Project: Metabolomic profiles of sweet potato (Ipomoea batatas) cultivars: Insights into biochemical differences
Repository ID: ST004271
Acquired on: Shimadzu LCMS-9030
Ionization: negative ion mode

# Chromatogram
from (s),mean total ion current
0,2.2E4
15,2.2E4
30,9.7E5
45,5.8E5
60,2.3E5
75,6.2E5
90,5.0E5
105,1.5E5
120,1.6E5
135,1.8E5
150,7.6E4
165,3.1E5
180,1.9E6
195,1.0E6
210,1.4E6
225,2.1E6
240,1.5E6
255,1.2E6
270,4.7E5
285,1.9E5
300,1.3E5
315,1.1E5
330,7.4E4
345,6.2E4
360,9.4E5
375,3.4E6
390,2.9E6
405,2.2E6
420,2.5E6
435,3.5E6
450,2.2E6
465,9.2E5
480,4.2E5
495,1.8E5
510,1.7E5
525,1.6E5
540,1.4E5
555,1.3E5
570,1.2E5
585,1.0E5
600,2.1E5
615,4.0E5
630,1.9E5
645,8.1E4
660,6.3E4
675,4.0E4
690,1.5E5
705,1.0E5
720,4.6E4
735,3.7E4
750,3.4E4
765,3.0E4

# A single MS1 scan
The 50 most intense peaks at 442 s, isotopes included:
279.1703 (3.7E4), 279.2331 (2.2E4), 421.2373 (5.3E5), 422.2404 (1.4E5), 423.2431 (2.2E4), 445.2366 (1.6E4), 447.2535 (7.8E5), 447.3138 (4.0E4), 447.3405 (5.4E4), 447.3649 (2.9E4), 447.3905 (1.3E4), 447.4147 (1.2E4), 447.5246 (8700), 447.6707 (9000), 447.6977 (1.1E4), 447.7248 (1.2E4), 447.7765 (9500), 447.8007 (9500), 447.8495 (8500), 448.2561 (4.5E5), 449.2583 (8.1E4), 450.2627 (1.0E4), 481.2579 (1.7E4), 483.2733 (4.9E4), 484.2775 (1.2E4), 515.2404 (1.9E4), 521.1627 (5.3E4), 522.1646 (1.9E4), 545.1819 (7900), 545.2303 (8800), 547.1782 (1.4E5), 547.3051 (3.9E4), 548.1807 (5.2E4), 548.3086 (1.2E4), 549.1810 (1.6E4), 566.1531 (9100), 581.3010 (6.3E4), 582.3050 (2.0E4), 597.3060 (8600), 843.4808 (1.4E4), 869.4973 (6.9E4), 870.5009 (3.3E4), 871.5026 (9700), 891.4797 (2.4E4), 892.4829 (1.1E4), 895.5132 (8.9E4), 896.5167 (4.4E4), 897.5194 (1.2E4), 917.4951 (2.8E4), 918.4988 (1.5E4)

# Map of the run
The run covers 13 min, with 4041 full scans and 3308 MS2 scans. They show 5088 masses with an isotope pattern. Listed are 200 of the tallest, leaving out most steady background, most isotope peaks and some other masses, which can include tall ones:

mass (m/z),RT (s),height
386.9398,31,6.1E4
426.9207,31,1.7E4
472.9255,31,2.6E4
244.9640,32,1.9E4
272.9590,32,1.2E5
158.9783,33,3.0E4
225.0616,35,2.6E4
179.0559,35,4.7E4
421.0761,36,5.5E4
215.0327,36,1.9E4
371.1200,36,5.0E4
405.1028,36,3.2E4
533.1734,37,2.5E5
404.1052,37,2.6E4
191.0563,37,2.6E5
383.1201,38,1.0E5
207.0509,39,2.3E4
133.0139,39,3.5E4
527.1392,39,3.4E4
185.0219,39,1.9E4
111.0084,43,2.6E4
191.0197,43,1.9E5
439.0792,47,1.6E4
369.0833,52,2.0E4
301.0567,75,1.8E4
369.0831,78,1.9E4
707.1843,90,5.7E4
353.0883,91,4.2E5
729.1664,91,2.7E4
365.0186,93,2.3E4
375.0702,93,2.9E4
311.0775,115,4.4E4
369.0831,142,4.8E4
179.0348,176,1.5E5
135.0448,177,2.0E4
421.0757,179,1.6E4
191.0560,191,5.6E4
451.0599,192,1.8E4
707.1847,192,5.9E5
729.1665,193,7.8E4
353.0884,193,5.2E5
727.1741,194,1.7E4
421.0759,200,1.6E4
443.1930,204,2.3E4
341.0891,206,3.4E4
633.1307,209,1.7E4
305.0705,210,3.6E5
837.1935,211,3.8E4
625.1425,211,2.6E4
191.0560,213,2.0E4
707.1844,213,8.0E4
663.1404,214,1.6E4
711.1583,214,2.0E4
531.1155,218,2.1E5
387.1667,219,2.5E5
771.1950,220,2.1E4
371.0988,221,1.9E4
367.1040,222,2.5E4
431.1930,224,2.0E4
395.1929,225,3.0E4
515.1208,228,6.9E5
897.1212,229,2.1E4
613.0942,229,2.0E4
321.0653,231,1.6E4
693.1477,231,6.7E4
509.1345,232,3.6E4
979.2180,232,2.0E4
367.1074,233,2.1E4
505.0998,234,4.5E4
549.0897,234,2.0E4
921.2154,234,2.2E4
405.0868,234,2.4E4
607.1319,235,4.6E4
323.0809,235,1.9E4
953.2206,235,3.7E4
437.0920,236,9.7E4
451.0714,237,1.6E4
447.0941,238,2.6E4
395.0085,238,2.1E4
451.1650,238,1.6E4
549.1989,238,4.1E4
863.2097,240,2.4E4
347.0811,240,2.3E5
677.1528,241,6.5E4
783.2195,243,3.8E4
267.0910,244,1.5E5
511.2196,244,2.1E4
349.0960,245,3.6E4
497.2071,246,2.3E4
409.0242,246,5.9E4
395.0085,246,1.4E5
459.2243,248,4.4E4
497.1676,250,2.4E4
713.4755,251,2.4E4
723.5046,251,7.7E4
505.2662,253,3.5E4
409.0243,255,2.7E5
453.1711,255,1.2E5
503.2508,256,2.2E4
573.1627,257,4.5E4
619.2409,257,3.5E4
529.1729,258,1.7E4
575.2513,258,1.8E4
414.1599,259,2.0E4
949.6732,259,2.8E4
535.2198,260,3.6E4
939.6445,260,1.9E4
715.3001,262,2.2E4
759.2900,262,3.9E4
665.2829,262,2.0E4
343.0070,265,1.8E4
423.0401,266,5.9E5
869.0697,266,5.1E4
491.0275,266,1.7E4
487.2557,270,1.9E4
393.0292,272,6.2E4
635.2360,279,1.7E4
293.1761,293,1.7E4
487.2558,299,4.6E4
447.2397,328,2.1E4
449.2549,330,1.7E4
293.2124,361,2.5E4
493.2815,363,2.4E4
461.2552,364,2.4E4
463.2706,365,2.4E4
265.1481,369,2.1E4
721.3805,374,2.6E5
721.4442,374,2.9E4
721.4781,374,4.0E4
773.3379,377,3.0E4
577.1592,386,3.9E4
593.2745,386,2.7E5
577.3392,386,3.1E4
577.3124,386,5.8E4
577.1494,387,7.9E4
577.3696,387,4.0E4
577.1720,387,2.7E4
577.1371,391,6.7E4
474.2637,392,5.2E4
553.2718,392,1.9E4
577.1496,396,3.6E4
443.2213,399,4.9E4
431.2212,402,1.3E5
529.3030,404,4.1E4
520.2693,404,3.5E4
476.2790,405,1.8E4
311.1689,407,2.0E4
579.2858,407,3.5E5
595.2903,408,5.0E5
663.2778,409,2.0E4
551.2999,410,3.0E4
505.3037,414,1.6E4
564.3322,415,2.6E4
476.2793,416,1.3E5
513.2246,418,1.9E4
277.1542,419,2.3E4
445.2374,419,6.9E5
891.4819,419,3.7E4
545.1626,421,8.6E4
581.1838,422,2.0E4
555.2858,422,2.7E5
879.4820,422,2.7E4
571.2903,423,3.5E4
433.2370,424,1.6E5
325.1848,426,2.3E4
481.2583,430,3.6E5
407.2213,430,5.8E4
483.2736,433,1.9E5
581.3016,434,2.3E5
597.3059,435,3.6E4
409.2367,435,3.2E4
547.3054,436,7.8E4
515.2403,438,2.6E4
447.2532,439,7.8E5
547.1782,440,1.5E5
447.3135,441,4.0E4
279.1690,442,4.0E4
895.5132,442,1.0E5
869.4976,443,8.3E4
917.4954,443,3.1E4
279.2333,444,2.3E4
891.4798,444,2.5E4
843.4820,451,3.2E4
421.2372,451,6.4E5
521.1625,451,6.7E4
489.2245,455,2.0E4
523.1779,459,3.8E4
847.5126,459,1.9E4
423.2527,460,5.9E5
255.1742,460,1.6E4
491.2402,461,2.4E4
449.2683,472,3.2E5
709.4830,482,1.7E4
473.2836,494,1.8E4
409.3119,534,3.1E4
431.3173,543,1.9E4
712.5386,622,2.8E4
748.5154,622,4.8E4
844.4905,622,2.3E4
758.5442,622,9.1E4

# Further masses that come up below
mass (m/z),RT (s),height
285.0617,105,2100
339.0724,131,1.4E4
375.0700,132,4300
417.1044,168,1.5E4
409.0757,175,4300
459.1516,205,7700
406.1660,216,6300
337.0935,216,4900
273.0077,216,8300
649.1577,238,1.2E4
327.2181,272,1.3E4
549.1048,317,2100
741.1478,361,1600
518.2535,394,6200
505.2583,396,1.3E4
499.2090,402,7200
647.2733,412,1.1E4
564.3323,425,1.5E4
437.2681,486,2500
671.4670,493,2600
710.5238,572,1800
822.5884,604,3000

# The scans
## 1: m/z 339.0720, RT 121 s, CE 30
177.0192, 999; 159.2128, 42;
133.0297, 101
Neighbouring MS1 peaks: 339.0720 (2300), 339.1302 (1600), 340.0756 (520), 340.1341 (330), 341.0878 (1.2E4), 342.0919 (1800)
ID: [M-H]- of C15H16O9; a weak lead is Esculin, O=c1ccc2cc(OC3OC(CO)C(O)C(O)C3O)c(O)cc2o1 or something close to it. Likely class: Coumarins and derivatives.
Peaks:
133.0297 C8H5O2-
177.0192 C9H5O4- (C6H10O5 lost)

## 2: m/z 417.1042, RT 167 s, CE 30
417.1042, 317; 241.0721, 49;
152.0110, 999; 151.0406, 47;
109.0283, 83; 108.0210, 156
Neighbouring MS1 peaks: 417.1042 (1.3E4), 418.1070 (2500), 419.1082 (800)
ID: [M-H]- of C17H22O12; a weak lead is O=C(O)c1cc(OC2OCC(O)C(O)C2OC2OCC(O)(CO)C2O)ccc1O or something close to it. Likely class: Organooxygen compounds.
Peaks:
108.0210 C6H4O2-•
151.0406 C8H7O3-
152.0110 C7H4O4-•
241.0721 C11H13O6- (C6H8O6 lost)
417.1042 precursor
Ranked candidates for C17H22O12 [M-H]-:
O=C(O)c1cc(OC2OCC(O)C(O)C2OC2OCC(O)(CO)C2O)ccc1O 30%
not listed 70%

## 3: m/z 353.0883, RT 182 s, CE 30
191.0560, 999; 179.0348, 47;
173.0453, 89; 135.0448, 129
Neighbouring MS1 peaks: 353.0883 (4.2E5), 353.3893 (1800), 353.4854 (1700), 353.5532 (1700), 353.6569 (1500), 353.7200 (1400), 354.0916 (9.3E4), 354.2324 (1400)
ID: Neutral formula C16H18O9 ([M-H]-); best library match Chlorogenic Acid, SMILES O=C(C=Cc1ccc(O)c(O)c1)OC1CC(O)(C(=O)O)CC(O)C1O. Stereochemistry is not determined. Compound class: Organic oxygen compounds > Organooxygen compounds.
Peaks:
135.0448 C8H7O2-
173.0453 C7H9O5- (C9H8O4 lost)
191.0560 C7H11O6- quinate

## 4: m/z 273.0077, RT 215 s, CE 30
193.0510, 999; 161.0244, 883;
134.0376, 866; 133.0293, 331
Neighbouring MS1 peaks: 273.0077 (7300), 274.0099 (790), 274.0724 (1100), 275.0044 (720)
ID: [M-H]- of C10H10O7S; a weak lead is methyl 3-(4-hydroxy-3-sulfooxyphenyl)prop-2-enoate, COC(=O)C=Cc1ccc(O)c(OS(=O)(=O)O)c1 or something close to it. Likely class: Cinnamic acids and derivatives.
Peaks:
133.0293 C8H5O2- (C2H4O5S lost)
134.0376 C8H6O2-•
161.0244 C9H5O3- (CH4O4S lost)
193.0510 C10H9O4- (SO3 lost)
Ranked candidates for C10H10O7S [M-H]-:
methyl 3-(4-hydroxy-3-sulfooxyphenyl)prop-2-enoate, COC(=O)C=Cc1ccc(O)c(OS(=O)(=O)O)c1 8%
methyl 3-(3-hydroxy-4-sulfooxyphenyl)prop-2-enoate, COC(=O)C=Cc1ccc(OS(=O)(=O)O)c(O)c1 6%
not listed 86%

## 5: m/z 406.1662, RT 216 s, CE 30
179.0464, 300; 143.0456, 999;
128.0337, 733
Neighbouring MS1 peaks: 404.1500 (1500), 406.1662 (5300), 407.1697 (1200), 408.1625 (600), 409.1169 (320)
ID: [M-H]- of C16H29N3O7S; a weak lead is CCCCCC(O)SCC(NC(=O)CCC(N)C(=O)O)C(=O)NCC(=O)O or something close to it.
Peaks:
143.0456 C5H7N2O3-
179.0464 C8H7N2O3-

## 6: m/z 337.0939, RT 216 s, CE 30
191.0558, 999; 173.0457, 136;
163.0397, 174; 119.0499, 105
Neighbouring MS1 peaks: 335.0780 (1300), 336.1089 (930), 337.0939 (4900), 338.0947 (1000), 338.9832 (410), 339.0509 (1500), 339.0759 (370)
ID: Tentatively O=C(C=Cc1ccc(O)cc1)OC1CC(O)(C(=O)O)CC(O)C1O (C16H18O8, [M-H]-). Likely class: Organooxygen compounds.
Peaks:
119.0499 C8H7O-
163.0397 C9H7O3- (C7H10O5 lost)
173.0457 C7H9O5- (C9H8O3 lost)
191.0558 C7H11O6- (C9H6O2 lost)
Ranked candidates for C16H18O8 [M-H]-:
O=C(C=Cc1ccc(O)cc1)OC1CC(O)(C(=O)O)CC(O)C1O 58%
O=C(C=Cc1ccc(O)cc1)OC1(C(=O)O)CC(O)C(O)C(O)C1 8%
4-P-Coumaroylquinic acid, O=C(C=Cc1ccc(O)cc1)OC1C(O)CC(O)(C(=O)O)CC1O 3%
not listed 31%

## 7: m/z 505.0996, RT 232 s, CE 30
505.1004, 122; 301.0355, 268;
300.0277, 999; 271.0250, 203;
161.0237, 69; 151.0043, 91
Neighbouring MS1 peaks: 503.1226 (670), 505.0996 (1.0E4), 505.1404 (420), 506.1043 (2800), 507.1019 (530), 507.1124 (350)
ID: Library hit: Quercetin-3-O-glucosyl-6''-acetate; C23H22O13; [M-H]-; CC(=O)OCC1OC(Oc2c(-c3ccc(O)c(O)c3)oc3cc(O)cc(O)c3c2=O)C(O)C(O)C1O. Stereochemistry is not determined.
Peaks:
300.0277 C15H8O7-•
301.0355 C15H9O7-
505.1004 precursor

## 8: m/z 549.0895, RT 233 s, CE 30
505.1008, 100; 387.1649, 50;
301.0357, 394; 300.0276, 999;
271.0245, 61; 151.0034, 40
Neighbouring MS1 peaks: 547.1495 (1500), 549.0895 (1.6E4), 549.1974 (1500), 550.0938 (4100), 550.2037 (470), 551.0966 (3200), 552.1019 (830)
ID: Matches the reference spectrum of Quercetin 3-O-malonylglucoside. Formula C24H22O15, ion [M-H]-, structure O=C(O)CC(=O)OCC1OC(Oc2c(-c3ccc(O)c(O)c3)oc3cc(O)cc(O)c3c2=O)C(O)C(O)C1O. A positional isomer or stereoisomer could give the same spectrum.
Peaks:
300.0276 C15H8O7-•
301.0357 C15H9O7-

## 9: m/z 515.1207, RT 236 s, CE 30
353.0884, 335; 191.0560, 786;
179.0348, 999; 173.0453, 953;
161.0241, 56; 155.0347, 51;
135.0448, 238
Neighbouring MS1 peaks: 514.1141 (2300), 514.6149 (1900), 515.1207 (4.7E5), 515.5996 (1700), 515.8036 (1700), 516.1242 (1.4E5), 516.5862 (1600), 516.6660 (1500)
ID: Putatively 3,4-di-O-caffeoylquinic acid (C25H24O12, [M-H]-): O=C(C=Cc1ccc(O)c(O)c1)OC1CC(O)(C(=O)O)CC(O)C1OC(=O)C=Cc1ccc(O)c(O)c1.
Peaks:
135.0448 C8H7O2-
155.0347 C7H7O4-
161.0241 C9H5O3-
173.0453 C7H9O5-
179.0348 C9H7O4- caffeate
191.0560 C7H11O6- quinate
353.0884 C16H17O9- (C9H6O3 lost)

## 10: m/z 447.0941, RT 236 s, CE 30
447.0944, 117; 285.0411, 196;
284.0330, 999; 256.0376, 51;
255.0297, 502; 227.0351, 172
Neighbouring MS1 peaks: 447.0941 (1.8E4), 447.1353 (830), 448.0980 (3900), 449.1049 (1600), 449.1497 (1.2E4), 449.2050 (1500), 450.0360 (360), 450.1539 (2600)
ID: Neutral formula C21H20O11 ([M-H]-); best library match Kaempferol-3-O-glucoside, SMILES c1(O)cc(O)c2c(=O)c(OC3OC(CO)C(O)C(O)C3O)c(-c3ccc(O)cc3)oc2c1. Isomers are not excluded.
Peaks:
227.0351 C13H7O4-
284.0330 C15H8O6-•
285.0411 C15H9O6- (C6H10O5 lost)
447.0944 precursor

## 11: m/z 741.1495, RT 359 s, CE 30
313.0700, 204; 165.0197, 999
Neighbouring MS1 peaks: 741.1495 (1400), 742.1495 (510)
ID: Tentatively O=C(O)c1ccc(C(=O)OCCOC(=O)c2ccc(C(=O)OCCOC(=O)c3ccc(C(=O)OCCOC(=O)c4ccc(C(=O)O)cc4)cc3)cc2)cc1 (C38H30O16, [M-H]-). This scan alone may not settle the call.
Peaks:
165.0197 C8H5O4-
Ranked candidates for C38H30O16 [M-H]-:
O=C(O)c1ccc(C(=O)OCCOC(=O)c2ccc(C(=O)OCCOC(=O)c3ccc(C(=O)OCCOC(=O)c4ccc(C(=O)O)cc4)cc3)cc2)cc1 51%
not listed 49%

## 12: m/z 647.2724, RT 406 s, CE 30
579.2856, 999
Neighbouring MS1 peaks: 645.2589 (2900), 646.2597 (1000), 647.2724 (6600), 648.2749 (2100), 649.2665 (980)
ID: Tentatively the lipid SQMG 18:2 (C27H48O11S, [M-H+HCOONa]-). Another ion of the same compound would help confirm this.
Peaks:
579.2856 C27H47O11S- (CHNaO2 lost)

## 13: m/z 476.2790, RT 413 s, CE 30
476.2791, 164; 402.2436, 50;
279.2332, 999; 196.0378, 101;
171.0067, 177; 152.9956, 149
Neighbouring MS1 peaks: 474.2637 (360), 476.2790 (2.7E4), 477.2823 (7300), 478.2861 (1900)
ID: Fragments are those of a lysophosphatidylethanolamine. Mass fits LPE 18:2, C23H44NO7P, as [M-H]-.
Peaks:
152.9956 C3H6O5P-
171.0067 C3H8O6P-
196.0378 C5H11NO5P-
279.2332 C18H31O2- (C5H12NO5P lost)
476.2791 precursor

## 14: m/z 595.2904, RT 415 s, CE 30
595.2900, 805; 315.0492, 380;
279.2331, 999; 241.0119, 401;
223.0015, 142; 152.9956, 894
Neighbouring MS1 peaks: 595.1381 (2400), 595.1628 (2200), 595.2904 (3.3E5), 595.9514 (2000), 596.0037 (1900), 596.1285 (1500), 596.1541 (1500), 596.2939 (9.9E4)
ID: [M-H]- of LPI 18:2, C27H49O12P (rule-based lipid annotation).
Peaks:
152.9956 C3H6O5P-
223.0015 C6H8O7P-
241.0119 C6H10O8P-
279.2331 C18H31O2-
315.0492 C9H16O10P-
595.2900 precursor

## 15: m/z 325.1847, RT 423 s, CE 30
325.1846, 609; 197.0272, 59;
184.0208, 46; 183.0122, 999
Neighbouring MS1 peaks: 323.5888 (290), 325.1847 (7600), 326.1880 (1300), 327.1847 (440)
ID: [M-H]- of C18H30O3S; a weak lead is 4-dodecan-6-ylbenzenesulfonic acid, CCCCCCC(CCCCC)c1ccc(S(=O)(=O)O)cc1 or something close to it.
Peaks:
183.0122 C8H7O3S- (C10H22 lost)
197.0272 C9H9O3S- (C9H20 lost)
325.1846 precursor

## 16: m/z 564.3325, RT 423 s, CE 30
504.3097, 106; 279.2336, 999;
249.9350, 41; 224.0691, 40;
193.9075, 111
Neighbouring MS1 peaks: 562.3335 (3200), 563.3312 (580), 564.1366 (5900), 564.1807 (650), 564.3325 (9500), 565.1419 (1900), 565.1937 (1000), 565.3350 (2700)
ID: LPC 18:2, C26H50NO7P, [M+HCOO]-; lysophosphatidylcholine by its class-specific fragments. Double-bond position and branching are not determined.
Peaks:
224.0691 C7H15NO5P-
279.2336 C18H31O2-
504.3097 C25H47NO7P- (C2H4O2 lost)

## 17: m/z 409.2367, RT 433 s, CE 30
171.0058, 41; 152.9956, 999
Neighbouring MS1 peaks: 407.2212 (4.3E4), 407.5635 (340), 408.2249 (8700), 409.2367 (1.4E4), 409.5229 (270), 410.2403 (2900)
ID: Probably LPA 16:0, C19H39O7P, as [M-H]-.
Peaks:
152.9956 C3H6O5P-
171.0058 C3H8O6P-

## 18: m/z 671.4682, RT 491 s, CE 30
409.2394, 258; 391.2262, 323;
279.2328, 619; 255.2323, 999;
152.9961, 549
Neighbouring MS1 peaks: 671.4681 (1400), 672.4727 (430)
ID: Fragments are those of a phosphatidic acid. Mass fits PA 16:0_18:2, C37H69O8P, as [M-H]-.
Peaks:
152.9961 C3H6O5P-
255.2323 C16H31O2-
279.2328 C18H31O2-
391.2262 C19H36O6P-

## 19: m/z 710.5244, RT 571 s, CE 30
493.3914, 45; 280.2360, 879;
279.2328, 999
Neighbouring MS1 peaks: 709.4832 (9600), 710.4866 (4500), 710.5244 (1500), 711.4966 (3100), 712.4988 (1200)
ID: Tentatively the lipid HexCer 34:3;O3 (C40H73NO9, [M-H]-). Another ion of the same compound would help confirm this. The spectrum may be mixed.
Peaks:
279.2328 C18H31O2-

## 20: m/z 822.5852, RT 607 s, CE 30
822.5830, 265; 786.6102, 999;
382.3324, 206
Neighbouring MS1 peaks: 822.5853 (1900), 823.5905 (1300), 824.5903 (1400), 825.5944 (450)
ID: Tentatively the lipid HexCer 38:1;O4 (C44H85NO10, [M+Cl]-).
Peaks:
382.3324 C23H44NO3-
786.6102 C44H84NO10- (HCl lost)
822.5830 precursor

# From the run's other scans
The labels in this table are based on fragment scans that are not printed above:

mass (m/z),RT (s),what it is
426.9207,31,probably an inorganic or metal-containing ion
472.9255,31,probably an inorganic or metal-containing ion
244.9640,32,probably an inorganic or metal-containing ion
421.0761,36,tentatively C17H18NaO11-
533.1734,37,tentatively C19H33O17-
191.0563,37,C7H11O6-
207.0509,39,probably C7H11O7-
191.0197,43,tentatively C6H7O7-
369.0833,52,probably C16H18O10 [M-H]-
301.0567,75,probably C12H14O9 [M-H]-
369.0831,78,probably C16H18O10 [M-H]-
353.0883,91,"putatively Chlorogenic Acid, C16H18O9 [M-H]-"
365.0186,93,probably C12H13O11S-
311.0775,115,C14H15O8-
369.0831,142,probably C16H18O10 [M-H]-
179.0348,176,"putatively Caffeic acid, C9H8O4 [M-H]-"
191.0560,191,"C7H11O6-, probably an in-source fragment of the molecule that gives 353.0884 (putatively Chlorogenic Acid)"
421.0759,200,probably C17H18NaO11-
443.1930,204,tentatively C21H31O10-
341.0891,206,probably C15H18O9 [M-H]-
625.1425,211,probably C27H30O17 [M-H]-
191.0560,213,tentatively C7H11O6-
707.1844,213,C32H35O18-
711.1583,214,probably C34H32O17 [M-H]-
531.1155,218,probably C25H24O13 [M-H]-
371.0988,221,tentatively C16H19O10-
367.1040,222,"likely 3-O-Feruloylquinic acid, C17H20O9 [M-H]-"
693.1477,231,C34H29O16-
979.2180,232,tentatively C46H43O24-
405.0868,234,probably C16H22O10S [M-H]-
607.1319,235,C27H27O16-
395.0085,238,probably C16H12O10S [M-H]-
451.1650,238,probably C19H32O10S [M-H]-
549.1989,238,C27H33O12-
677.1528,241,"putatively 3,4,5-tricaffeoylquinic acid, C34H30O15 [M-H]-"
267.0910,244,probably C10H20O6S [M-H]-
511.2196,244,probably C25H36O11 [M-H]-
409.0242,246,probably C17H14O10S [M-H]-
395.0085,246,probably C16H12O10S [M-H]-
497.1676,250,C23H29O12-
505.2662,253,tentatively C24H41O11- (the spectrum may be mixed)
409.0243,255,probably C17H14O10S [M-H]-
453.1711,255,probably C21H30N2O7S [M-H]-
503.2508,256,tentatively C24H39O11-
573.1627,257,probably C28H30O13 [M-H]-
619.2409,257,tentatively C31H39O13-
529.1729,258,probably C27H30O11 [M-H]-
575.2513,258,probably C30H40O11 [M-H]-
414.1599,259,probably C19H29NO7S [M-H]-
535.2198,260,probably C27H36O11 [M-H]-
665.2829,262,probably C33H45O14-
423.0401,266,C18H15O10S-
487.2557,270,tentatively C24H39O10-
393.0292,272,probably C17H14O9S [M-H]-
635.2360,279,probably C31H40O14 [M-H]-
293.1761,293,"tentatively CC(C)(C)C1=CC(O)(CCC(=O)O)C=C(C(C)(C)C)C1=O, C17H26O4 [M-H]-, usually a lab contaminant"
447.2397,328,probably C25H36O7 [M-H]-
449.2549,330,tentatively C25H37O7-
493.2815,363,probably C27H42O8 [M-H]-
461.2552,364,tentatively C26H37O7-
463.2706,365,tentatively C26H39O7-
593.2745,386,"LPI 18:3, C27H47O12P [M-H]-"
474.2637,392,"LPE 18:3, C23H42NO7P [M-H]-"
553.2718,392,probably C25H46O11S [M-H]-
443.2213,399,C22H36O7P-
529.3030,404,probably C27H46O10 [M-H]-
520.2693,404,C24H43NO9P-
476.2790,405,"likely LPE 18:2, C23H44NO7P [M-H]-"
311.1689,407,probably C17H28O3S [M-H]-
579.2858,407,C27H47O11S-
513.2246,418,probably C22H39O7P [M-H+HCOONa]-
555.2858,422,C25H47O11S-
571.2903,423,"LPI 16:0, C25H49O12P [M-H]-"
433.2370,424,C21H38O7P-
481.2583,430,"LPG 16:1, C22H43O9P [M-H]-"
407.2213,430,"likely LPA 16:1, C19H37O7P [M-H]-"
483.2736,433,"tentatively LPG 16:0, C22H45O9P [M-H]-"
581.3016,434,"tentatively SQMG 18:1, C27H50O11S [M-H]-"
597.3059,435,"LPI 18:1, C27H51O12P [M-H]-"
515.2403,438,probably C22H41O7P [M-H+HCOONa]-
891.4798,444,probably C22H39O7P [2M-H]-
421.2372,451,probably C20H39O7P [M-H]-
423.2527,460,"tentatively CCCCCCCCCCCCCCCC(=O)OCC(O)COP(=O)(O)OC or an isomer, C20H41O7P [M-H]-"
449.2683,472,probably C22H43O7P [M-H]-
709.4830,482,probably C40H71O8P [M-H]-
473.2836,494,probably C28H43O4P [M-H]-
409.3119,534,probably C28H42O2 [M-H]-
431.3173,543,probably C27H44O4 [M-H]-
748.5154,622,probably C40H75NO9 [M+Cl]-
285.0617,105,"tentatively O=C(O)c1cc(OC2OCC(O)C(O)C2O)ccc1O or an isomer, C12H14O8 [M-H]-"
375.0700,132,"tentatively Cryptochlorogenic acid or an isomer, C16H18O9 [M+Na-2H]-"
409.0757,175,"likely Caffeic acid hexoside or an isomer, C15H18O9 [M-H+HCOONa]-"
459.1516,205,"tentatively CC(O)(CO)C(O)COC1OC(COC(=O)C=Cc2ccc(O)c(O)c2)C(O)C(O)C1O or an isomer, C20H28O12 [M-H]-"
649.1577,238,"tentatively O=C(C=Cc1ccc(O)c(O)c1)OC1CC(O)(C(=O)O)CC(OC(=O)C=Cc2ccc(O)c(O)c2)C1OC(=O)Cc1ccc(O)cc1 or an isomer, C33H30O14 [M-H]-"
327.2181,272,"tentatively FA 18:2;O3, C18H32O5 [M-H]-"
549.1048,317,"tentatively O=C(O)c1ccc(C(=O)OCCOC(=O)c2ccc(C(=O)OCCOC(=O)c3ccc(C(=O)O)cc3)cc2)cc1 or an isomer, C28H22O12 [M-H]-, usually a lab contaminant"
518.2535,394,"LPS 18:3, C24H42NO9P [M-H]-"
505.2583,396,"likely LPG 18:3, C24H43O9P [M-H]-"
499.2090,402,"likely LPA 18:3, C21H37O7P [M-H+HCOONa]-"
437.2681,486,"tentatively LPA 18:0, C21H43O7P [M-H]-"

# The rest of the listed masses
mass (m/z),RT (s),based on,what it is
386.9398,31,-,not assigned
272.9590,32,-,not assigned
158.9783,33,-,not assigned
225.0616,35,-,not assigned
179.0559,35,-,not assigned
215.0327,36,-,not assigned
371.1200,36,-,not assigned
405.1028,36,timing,probably [2M+Na-2H]- of the molecule that gives 191.0563 (C7H12O6)
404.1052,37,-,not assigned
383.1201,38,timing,probably [2M-H]- of the molecule that gives 191.0563 (C7H12O6)
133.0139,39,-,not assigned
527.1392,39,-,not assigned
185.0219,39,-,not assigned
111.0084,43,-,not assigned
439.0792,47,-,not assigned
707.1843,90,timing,probably [2M-H]- of the molecule that gives 353.0883 (putatively Chlorogenic Acid)
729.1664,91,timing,probably [2M+Na-2H]- of the molecule that gives 353.0883 (putatively Chlorogenic Acid)
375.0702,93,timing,probably [M+Na-2H]- of the molecule that gives 353.0883 (putatively Chlorogenic Acid)
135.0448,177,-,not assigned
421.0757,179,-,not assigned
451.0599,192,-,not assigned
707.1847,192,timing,probably [2M-H]- of the molecule that gives 353.0884 (putatively Chlorogenic Acid)
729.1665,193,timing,probably [2M+Na-2H]- of the molecule that gives 353.0884 (putatively Chlorogenic Acid)
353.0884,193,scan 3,"putatively Chlorogenic Acid, C16H18O9 [M-H]-"
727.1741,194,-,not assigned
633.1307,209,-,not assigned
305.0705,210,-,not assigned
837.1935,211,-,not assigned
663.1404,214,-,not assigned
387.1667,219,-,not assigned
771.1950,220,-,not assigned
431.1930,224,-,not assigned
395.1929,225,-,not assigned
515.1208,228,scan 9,"putatively 3,4-di-O-caffeoylquinic acid, C25H24O12 [M-H]-"
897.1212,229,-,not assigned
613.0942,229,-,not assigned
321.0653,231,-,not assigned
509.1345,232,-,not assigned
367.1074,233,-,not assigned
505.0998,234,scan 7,"putatively Quercetin-3-O-glucosyl-6''-acetate or an isomer, C23H22O13 [M-H]-"
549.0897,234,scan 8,"putatively Quercetin 3-O-malonylglucoside or an isomer, C24H22O15 [M-H]-"
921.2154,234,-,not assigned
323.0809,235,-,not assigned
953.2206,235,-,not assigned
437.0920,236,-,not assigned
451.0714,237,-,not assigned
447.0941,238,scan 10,"putatively Kaempferol-3-O-glucoside or an isomer, C21H20O11 [M-H]-"
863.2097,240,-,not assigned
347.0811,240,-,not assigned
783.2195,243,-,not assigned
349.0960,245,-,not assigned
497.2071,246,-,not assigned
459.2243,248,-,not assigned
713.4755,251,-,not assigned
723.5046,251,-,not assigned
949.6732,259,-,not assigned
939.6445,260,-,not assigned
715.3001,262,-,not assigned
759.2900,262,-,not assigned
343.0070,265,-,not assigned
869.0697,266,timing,probably [2M+Na-2H]- of the molecule that gives 423.0401 (C18H16O10S)
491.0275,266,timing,probably [M-H+HCOONa]- of the molecule that gives 423.0401 (C18H16O10S)
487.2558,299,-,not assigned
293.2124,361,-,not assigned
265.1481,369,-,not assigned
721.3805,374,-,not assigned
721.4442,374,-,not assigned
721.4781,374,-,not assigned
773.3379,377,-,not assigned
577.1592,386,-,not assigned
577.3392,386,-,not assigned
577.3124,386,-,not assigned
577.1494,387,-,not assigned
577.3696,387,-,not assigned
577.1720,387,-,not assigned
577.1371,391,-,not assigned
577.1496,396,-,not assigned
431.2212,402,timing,probably [M-H]- of the molecule that gives 499.2090 (likely LPA 18:3)
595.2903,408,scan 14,"LPI 18:2, C27H49O12P [M-H]-"
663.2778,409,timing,probably [M-H+HCOONa]- of the molecule that gives 595.2903 (LPI 18:2)
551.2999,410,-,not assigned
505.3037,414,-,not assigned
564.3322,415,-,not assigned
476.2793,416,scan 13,"LPE 18:2, C23H44NO7P [M-H]-"
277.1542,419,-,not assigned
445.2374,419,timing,probably [M-H]- of the molecule that gives 513.2246 (C22H39O7P)
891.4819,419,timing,probably [2M-H]- of the molecule that gives 513.2246 (C22H39O7P)
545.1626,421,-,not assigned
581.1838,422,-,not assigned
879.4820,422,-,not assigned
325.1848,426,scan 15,"tentatively 4-dodecan-6-ylbenzenesulfonic acid or an isomer, C18H30O3S [M-H]-, usually a lab contaminant"
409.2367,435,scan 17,"likely LPA 16:0, C19H39O7P [M-H]-"
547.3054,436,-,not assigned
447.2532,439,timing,probably [M-H]- of the molecule that gives 515.2403 (C22H41O7P)
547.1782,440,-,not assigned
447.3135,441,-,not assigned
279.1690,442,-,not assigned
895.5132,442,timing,probably [2M-H]- of the molecule that gives 515.2403 (C22H41O7P)
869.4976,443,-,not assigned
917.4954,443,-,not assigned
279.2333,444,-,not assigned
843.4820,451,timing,probably [2M-H]- of the molecule that gives 421.2372 (C20H39O7P)
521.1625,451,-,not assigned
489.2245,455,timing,probably [M-H+HCOONa]- of the molecule that gives 421.2372 (C20H39O7P)
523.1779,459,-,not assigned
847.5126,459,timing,probably [2M-H]- of the molecule that gives 423.2527 (tentatively CCCCCCCCCCCCCCCC(=O)OCC(O)COP(=O)(O)OC or an isomer)
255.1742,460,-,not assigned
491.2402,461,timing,probably [M-H+HCOONa]- of the molecule that gives 423.2527 (tentatively CCCCCCCCCCCCCCCC(=O)OCC(O)COP(=O)(O)OC or an isomer)
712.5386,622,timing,probably [M-H]- of the molecule that gives 748.5154 (C40H75NO9)
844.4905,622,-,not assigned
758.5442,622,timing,probably [M+HCOO]- of the molecule that gives 748.5154 (C40H75NO9)
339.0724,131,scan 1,"tentatively Esculin or an isomer, C15H16O9 [M-H]-"
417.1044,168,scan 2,"tentatively O=C(O)c1cc(OC2OCC(O)C(O)C2OC2OCC(O)(CO)C2O)ccc1O or an isomer, C17H22O12 [M-H]-"
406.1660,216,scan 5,"tentatively CCCCCC(O)SCC(NC(=O)CCC(N)C(=O)O)C(=O)NCC(=O)O or an isomer, C16H29N3O7S [M-H]-"
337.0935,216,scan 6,"tentatively O=C(C=Cc1ccc(O)cc1)OC1CC(O)(C(=O)O)CC(O)C1O, C16H18O8 [M-H]-"
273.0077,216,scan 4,"tentatively methyl 3-(4-hydroxy-3-sulfooxyphenyl)prop-2-enoate or an isomer, C10H10O7S [M-H]-"
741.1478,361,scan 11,"tentatively O=C(O)c1ccc(C(=O)OCCOC(=O)c2ccc(C(=O)OCCOC(=O)c3ccc(C(=O)OCCOC(=O)c4ccc(C(=O)O)cc4)cc3)cc2)cc1, C38H30O16 [M-H]-, usually a lab contaminant"
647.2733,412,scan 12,"tentatively SQMG 18:2, C27H48O11S [M-H+HCOONa]-"
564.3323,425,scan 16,"LPC 18:2, C26H50NO7P [M+HCOO]-"
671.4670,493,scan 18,"PA 16:0_18:2, C37H69O8P [M-H]-"
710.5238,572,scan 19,"tentatively HexCer 34:3;O3, C40H73NO9 [M-H]- (the spectrum may be mixed)"
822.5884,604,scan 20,"tentatively HexCer 38:1;O4, C44H85NO10 [M+Cl]-"

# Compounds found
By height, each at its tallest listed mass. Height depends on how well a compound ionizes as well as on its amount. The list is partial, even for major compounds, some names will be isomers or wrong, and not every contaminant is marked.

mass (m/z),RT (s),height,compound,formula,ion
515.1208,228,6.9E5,"putatively 3,4-di-O-caffeoylquinic acid",C25H24O12,[M-H]-
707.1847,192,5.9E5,putatively Chlorogenic Acid,C16H18O9,probably [2M-H]-
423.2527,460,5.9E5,tentatively CCCCCCCCCCCCCCCC(=O)OCC(O)COP(=O)(O)OC or an isomer,C20H41O7P,[M-H]-
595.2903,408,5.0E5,LPI 18:2,C27H49O12P,[M-H]-
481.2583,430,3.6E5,LPG 16:1,C22H43O9P,[M-H]-
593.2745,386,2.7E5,LPI 18:3,C27H47O12P,[M-H]-
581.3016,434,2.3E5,tentatively SQMG 18:1,C27H50O11S,[M-H]-
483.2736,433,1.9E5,tentatively LPG 16:0,C22H45O9P,[M-H]-
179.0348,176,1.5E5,putatively Caffeic acid,C9H8O4,[M-H]-
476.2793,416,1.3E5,LPE 18:2,C23H44NO7P,[M-H]-
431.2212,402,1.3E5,likely LPA 18:3,C21H37O7P,probably [M-H]-
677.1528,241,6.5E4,"putatively 3,4,5-tricaffeoylquinic acid",C34H30O15,[M-H]-
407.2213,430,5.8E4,likely LPA 16:1,C19H37O7P,[M-H]-
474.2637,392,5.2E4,LPE 18:3,C23H42NO7P,[M-H]-
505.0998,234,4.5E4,putatively Quercetin-3-O-glucosyl-6''-acetate or an isomer,C23H22O13,[M-H]-
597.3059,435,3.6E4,LPI 18:1,C27H51O12P,[M-H]-
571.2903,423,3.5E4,LPI 16:0,C25H49O12P,[M-H]-
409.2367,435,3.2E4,likely LPA 16:0,C19H39O7P,[M-H]-
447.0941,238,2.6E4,putatively Kaempferol-3-O-glucoside or an isomer,C21H20O11,[M-H]-
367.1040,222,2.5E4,likely 3-O-Feruloylquinic acid,C17H20O9,[M-H]-
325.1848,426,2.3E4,"tentatively 4-dodecan-6-ylbenzenesulfonic acid or an isomer, usually a lab contaminant",C18H30O3S,[M-H]-
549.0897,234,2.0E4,putatively Quercetin 3-O-malonylglucoside or an isomer,C24H22O15,[M-H]-
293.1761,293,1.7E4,"tentatively CC(C)(C)C1=CC(O)(CCC(=O)O)C=C(C(C)(C)C)C1=O, usually a lab contaminant",C17H26O4,[M-H]-
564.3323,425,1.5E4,LPC 18:2,C26H50NO7P,[M+HCOO]-
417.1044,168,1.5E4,tentatively O=C(O)c1cc(OC2OCC(O)C(O)C2OC2OCC(O)(CO)C2O)ccc1O or an isomer,C17H22O12,[M-H]-
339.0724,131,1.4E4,tentatively Esculin or an isomer,C15H16O9,[M-H]-
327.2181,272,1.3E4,tentatively FA 18:2;O3,C18H32O5,[M-H]-
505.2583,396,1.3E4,likely LPG 18:3,C24H43O9P,[M-H]-
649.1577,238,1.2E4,tentatively O=C(C=Cc1ccc(O)c(O)c1)OC1CC(O)(C(=O)O)CC(OC(=O)C=Cc2ccc(O)c(O)c2)C1OC(=O)Cc1ccc(O)cc1 or an isomer,C33H30O14,[M-H]-
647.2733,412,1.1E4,tentatively SQMG 18:2,C27H48O11S,[M-H+HCOONa]-
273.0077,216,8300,tentatively methyl 3-(4-hydroxy-3-sulfooxyphenyl)prop-2-enoate or an isomer,C10H10O7S,[M-H]-
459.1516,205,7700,tentatively CC(O)(CO)C(O)COC1OC(COC(=O)C=Cc2ccc(O)c(O)c2)C(O)C(O)C1O or an isomer,C20H28O12,[M-H]-
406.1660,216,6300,tentatively CCCCCC(O)SCC(NC(=O)CCC(N)C(=O)O)C(=O)NCC(=O)O or an isomer,C16H29N3O7S,[M-H]-
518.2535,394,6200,LPS 18:3,C24H42NO9P,[M-H]-
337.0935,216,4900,tentatively O=C(C=Cc1ccc(O)cc1)OC1CC(O)(C(=O)O)CC(O)C1O,C16H18O8,[M-H]-
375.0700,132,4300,tentatively Cryptochlorogenic acid or an isomer,C16H18O9,[M+Na-2H]-
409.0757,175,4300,likely Caffeic acid hexoside or an isomer,C15H18O9,[M-H+HCOONa]-
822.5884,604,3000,tentatively HexCer 38:1;O4,C44H85NO10,[M+Cl]-
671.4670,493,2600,PA 16:0_18:2,C37H69O8P,[M-H]-
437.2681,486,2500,tentatively LPA 18:0,C21H43O7P,[M-H]-
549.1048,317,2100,"tentatively O=C(O)c1ccc(C(=O)OCCOC(=O)c2ccc(C(=O)OCCOC(=O)c3ccc(C(=O)O)cc3)cc2)cc1 or an isomer, usually a lab contaminant",C28H22O12,[M-H]-
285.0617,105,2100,tentatively O=C(O)c1cc(OC2OCC(O)C(O)C2O)ccc1O or an isomer,C12H14O8,[M-H]-
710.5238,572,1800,tentatively HexCer 34:3;O3 (the spectrum may be mixed),C40H73NO9,[M-H]-
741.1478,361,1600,"tentatively O=C(O)c1ccc(C(=O)OCCOC(=O)c2ccc(C(=O)OCCOC(=O)c3ccc(C(=O)OCCOC(=O)c4ccc(C(=O)O)cc4)cc3)cc2)cc1, usually a lab contaminant",C38H30O16,[M-H]-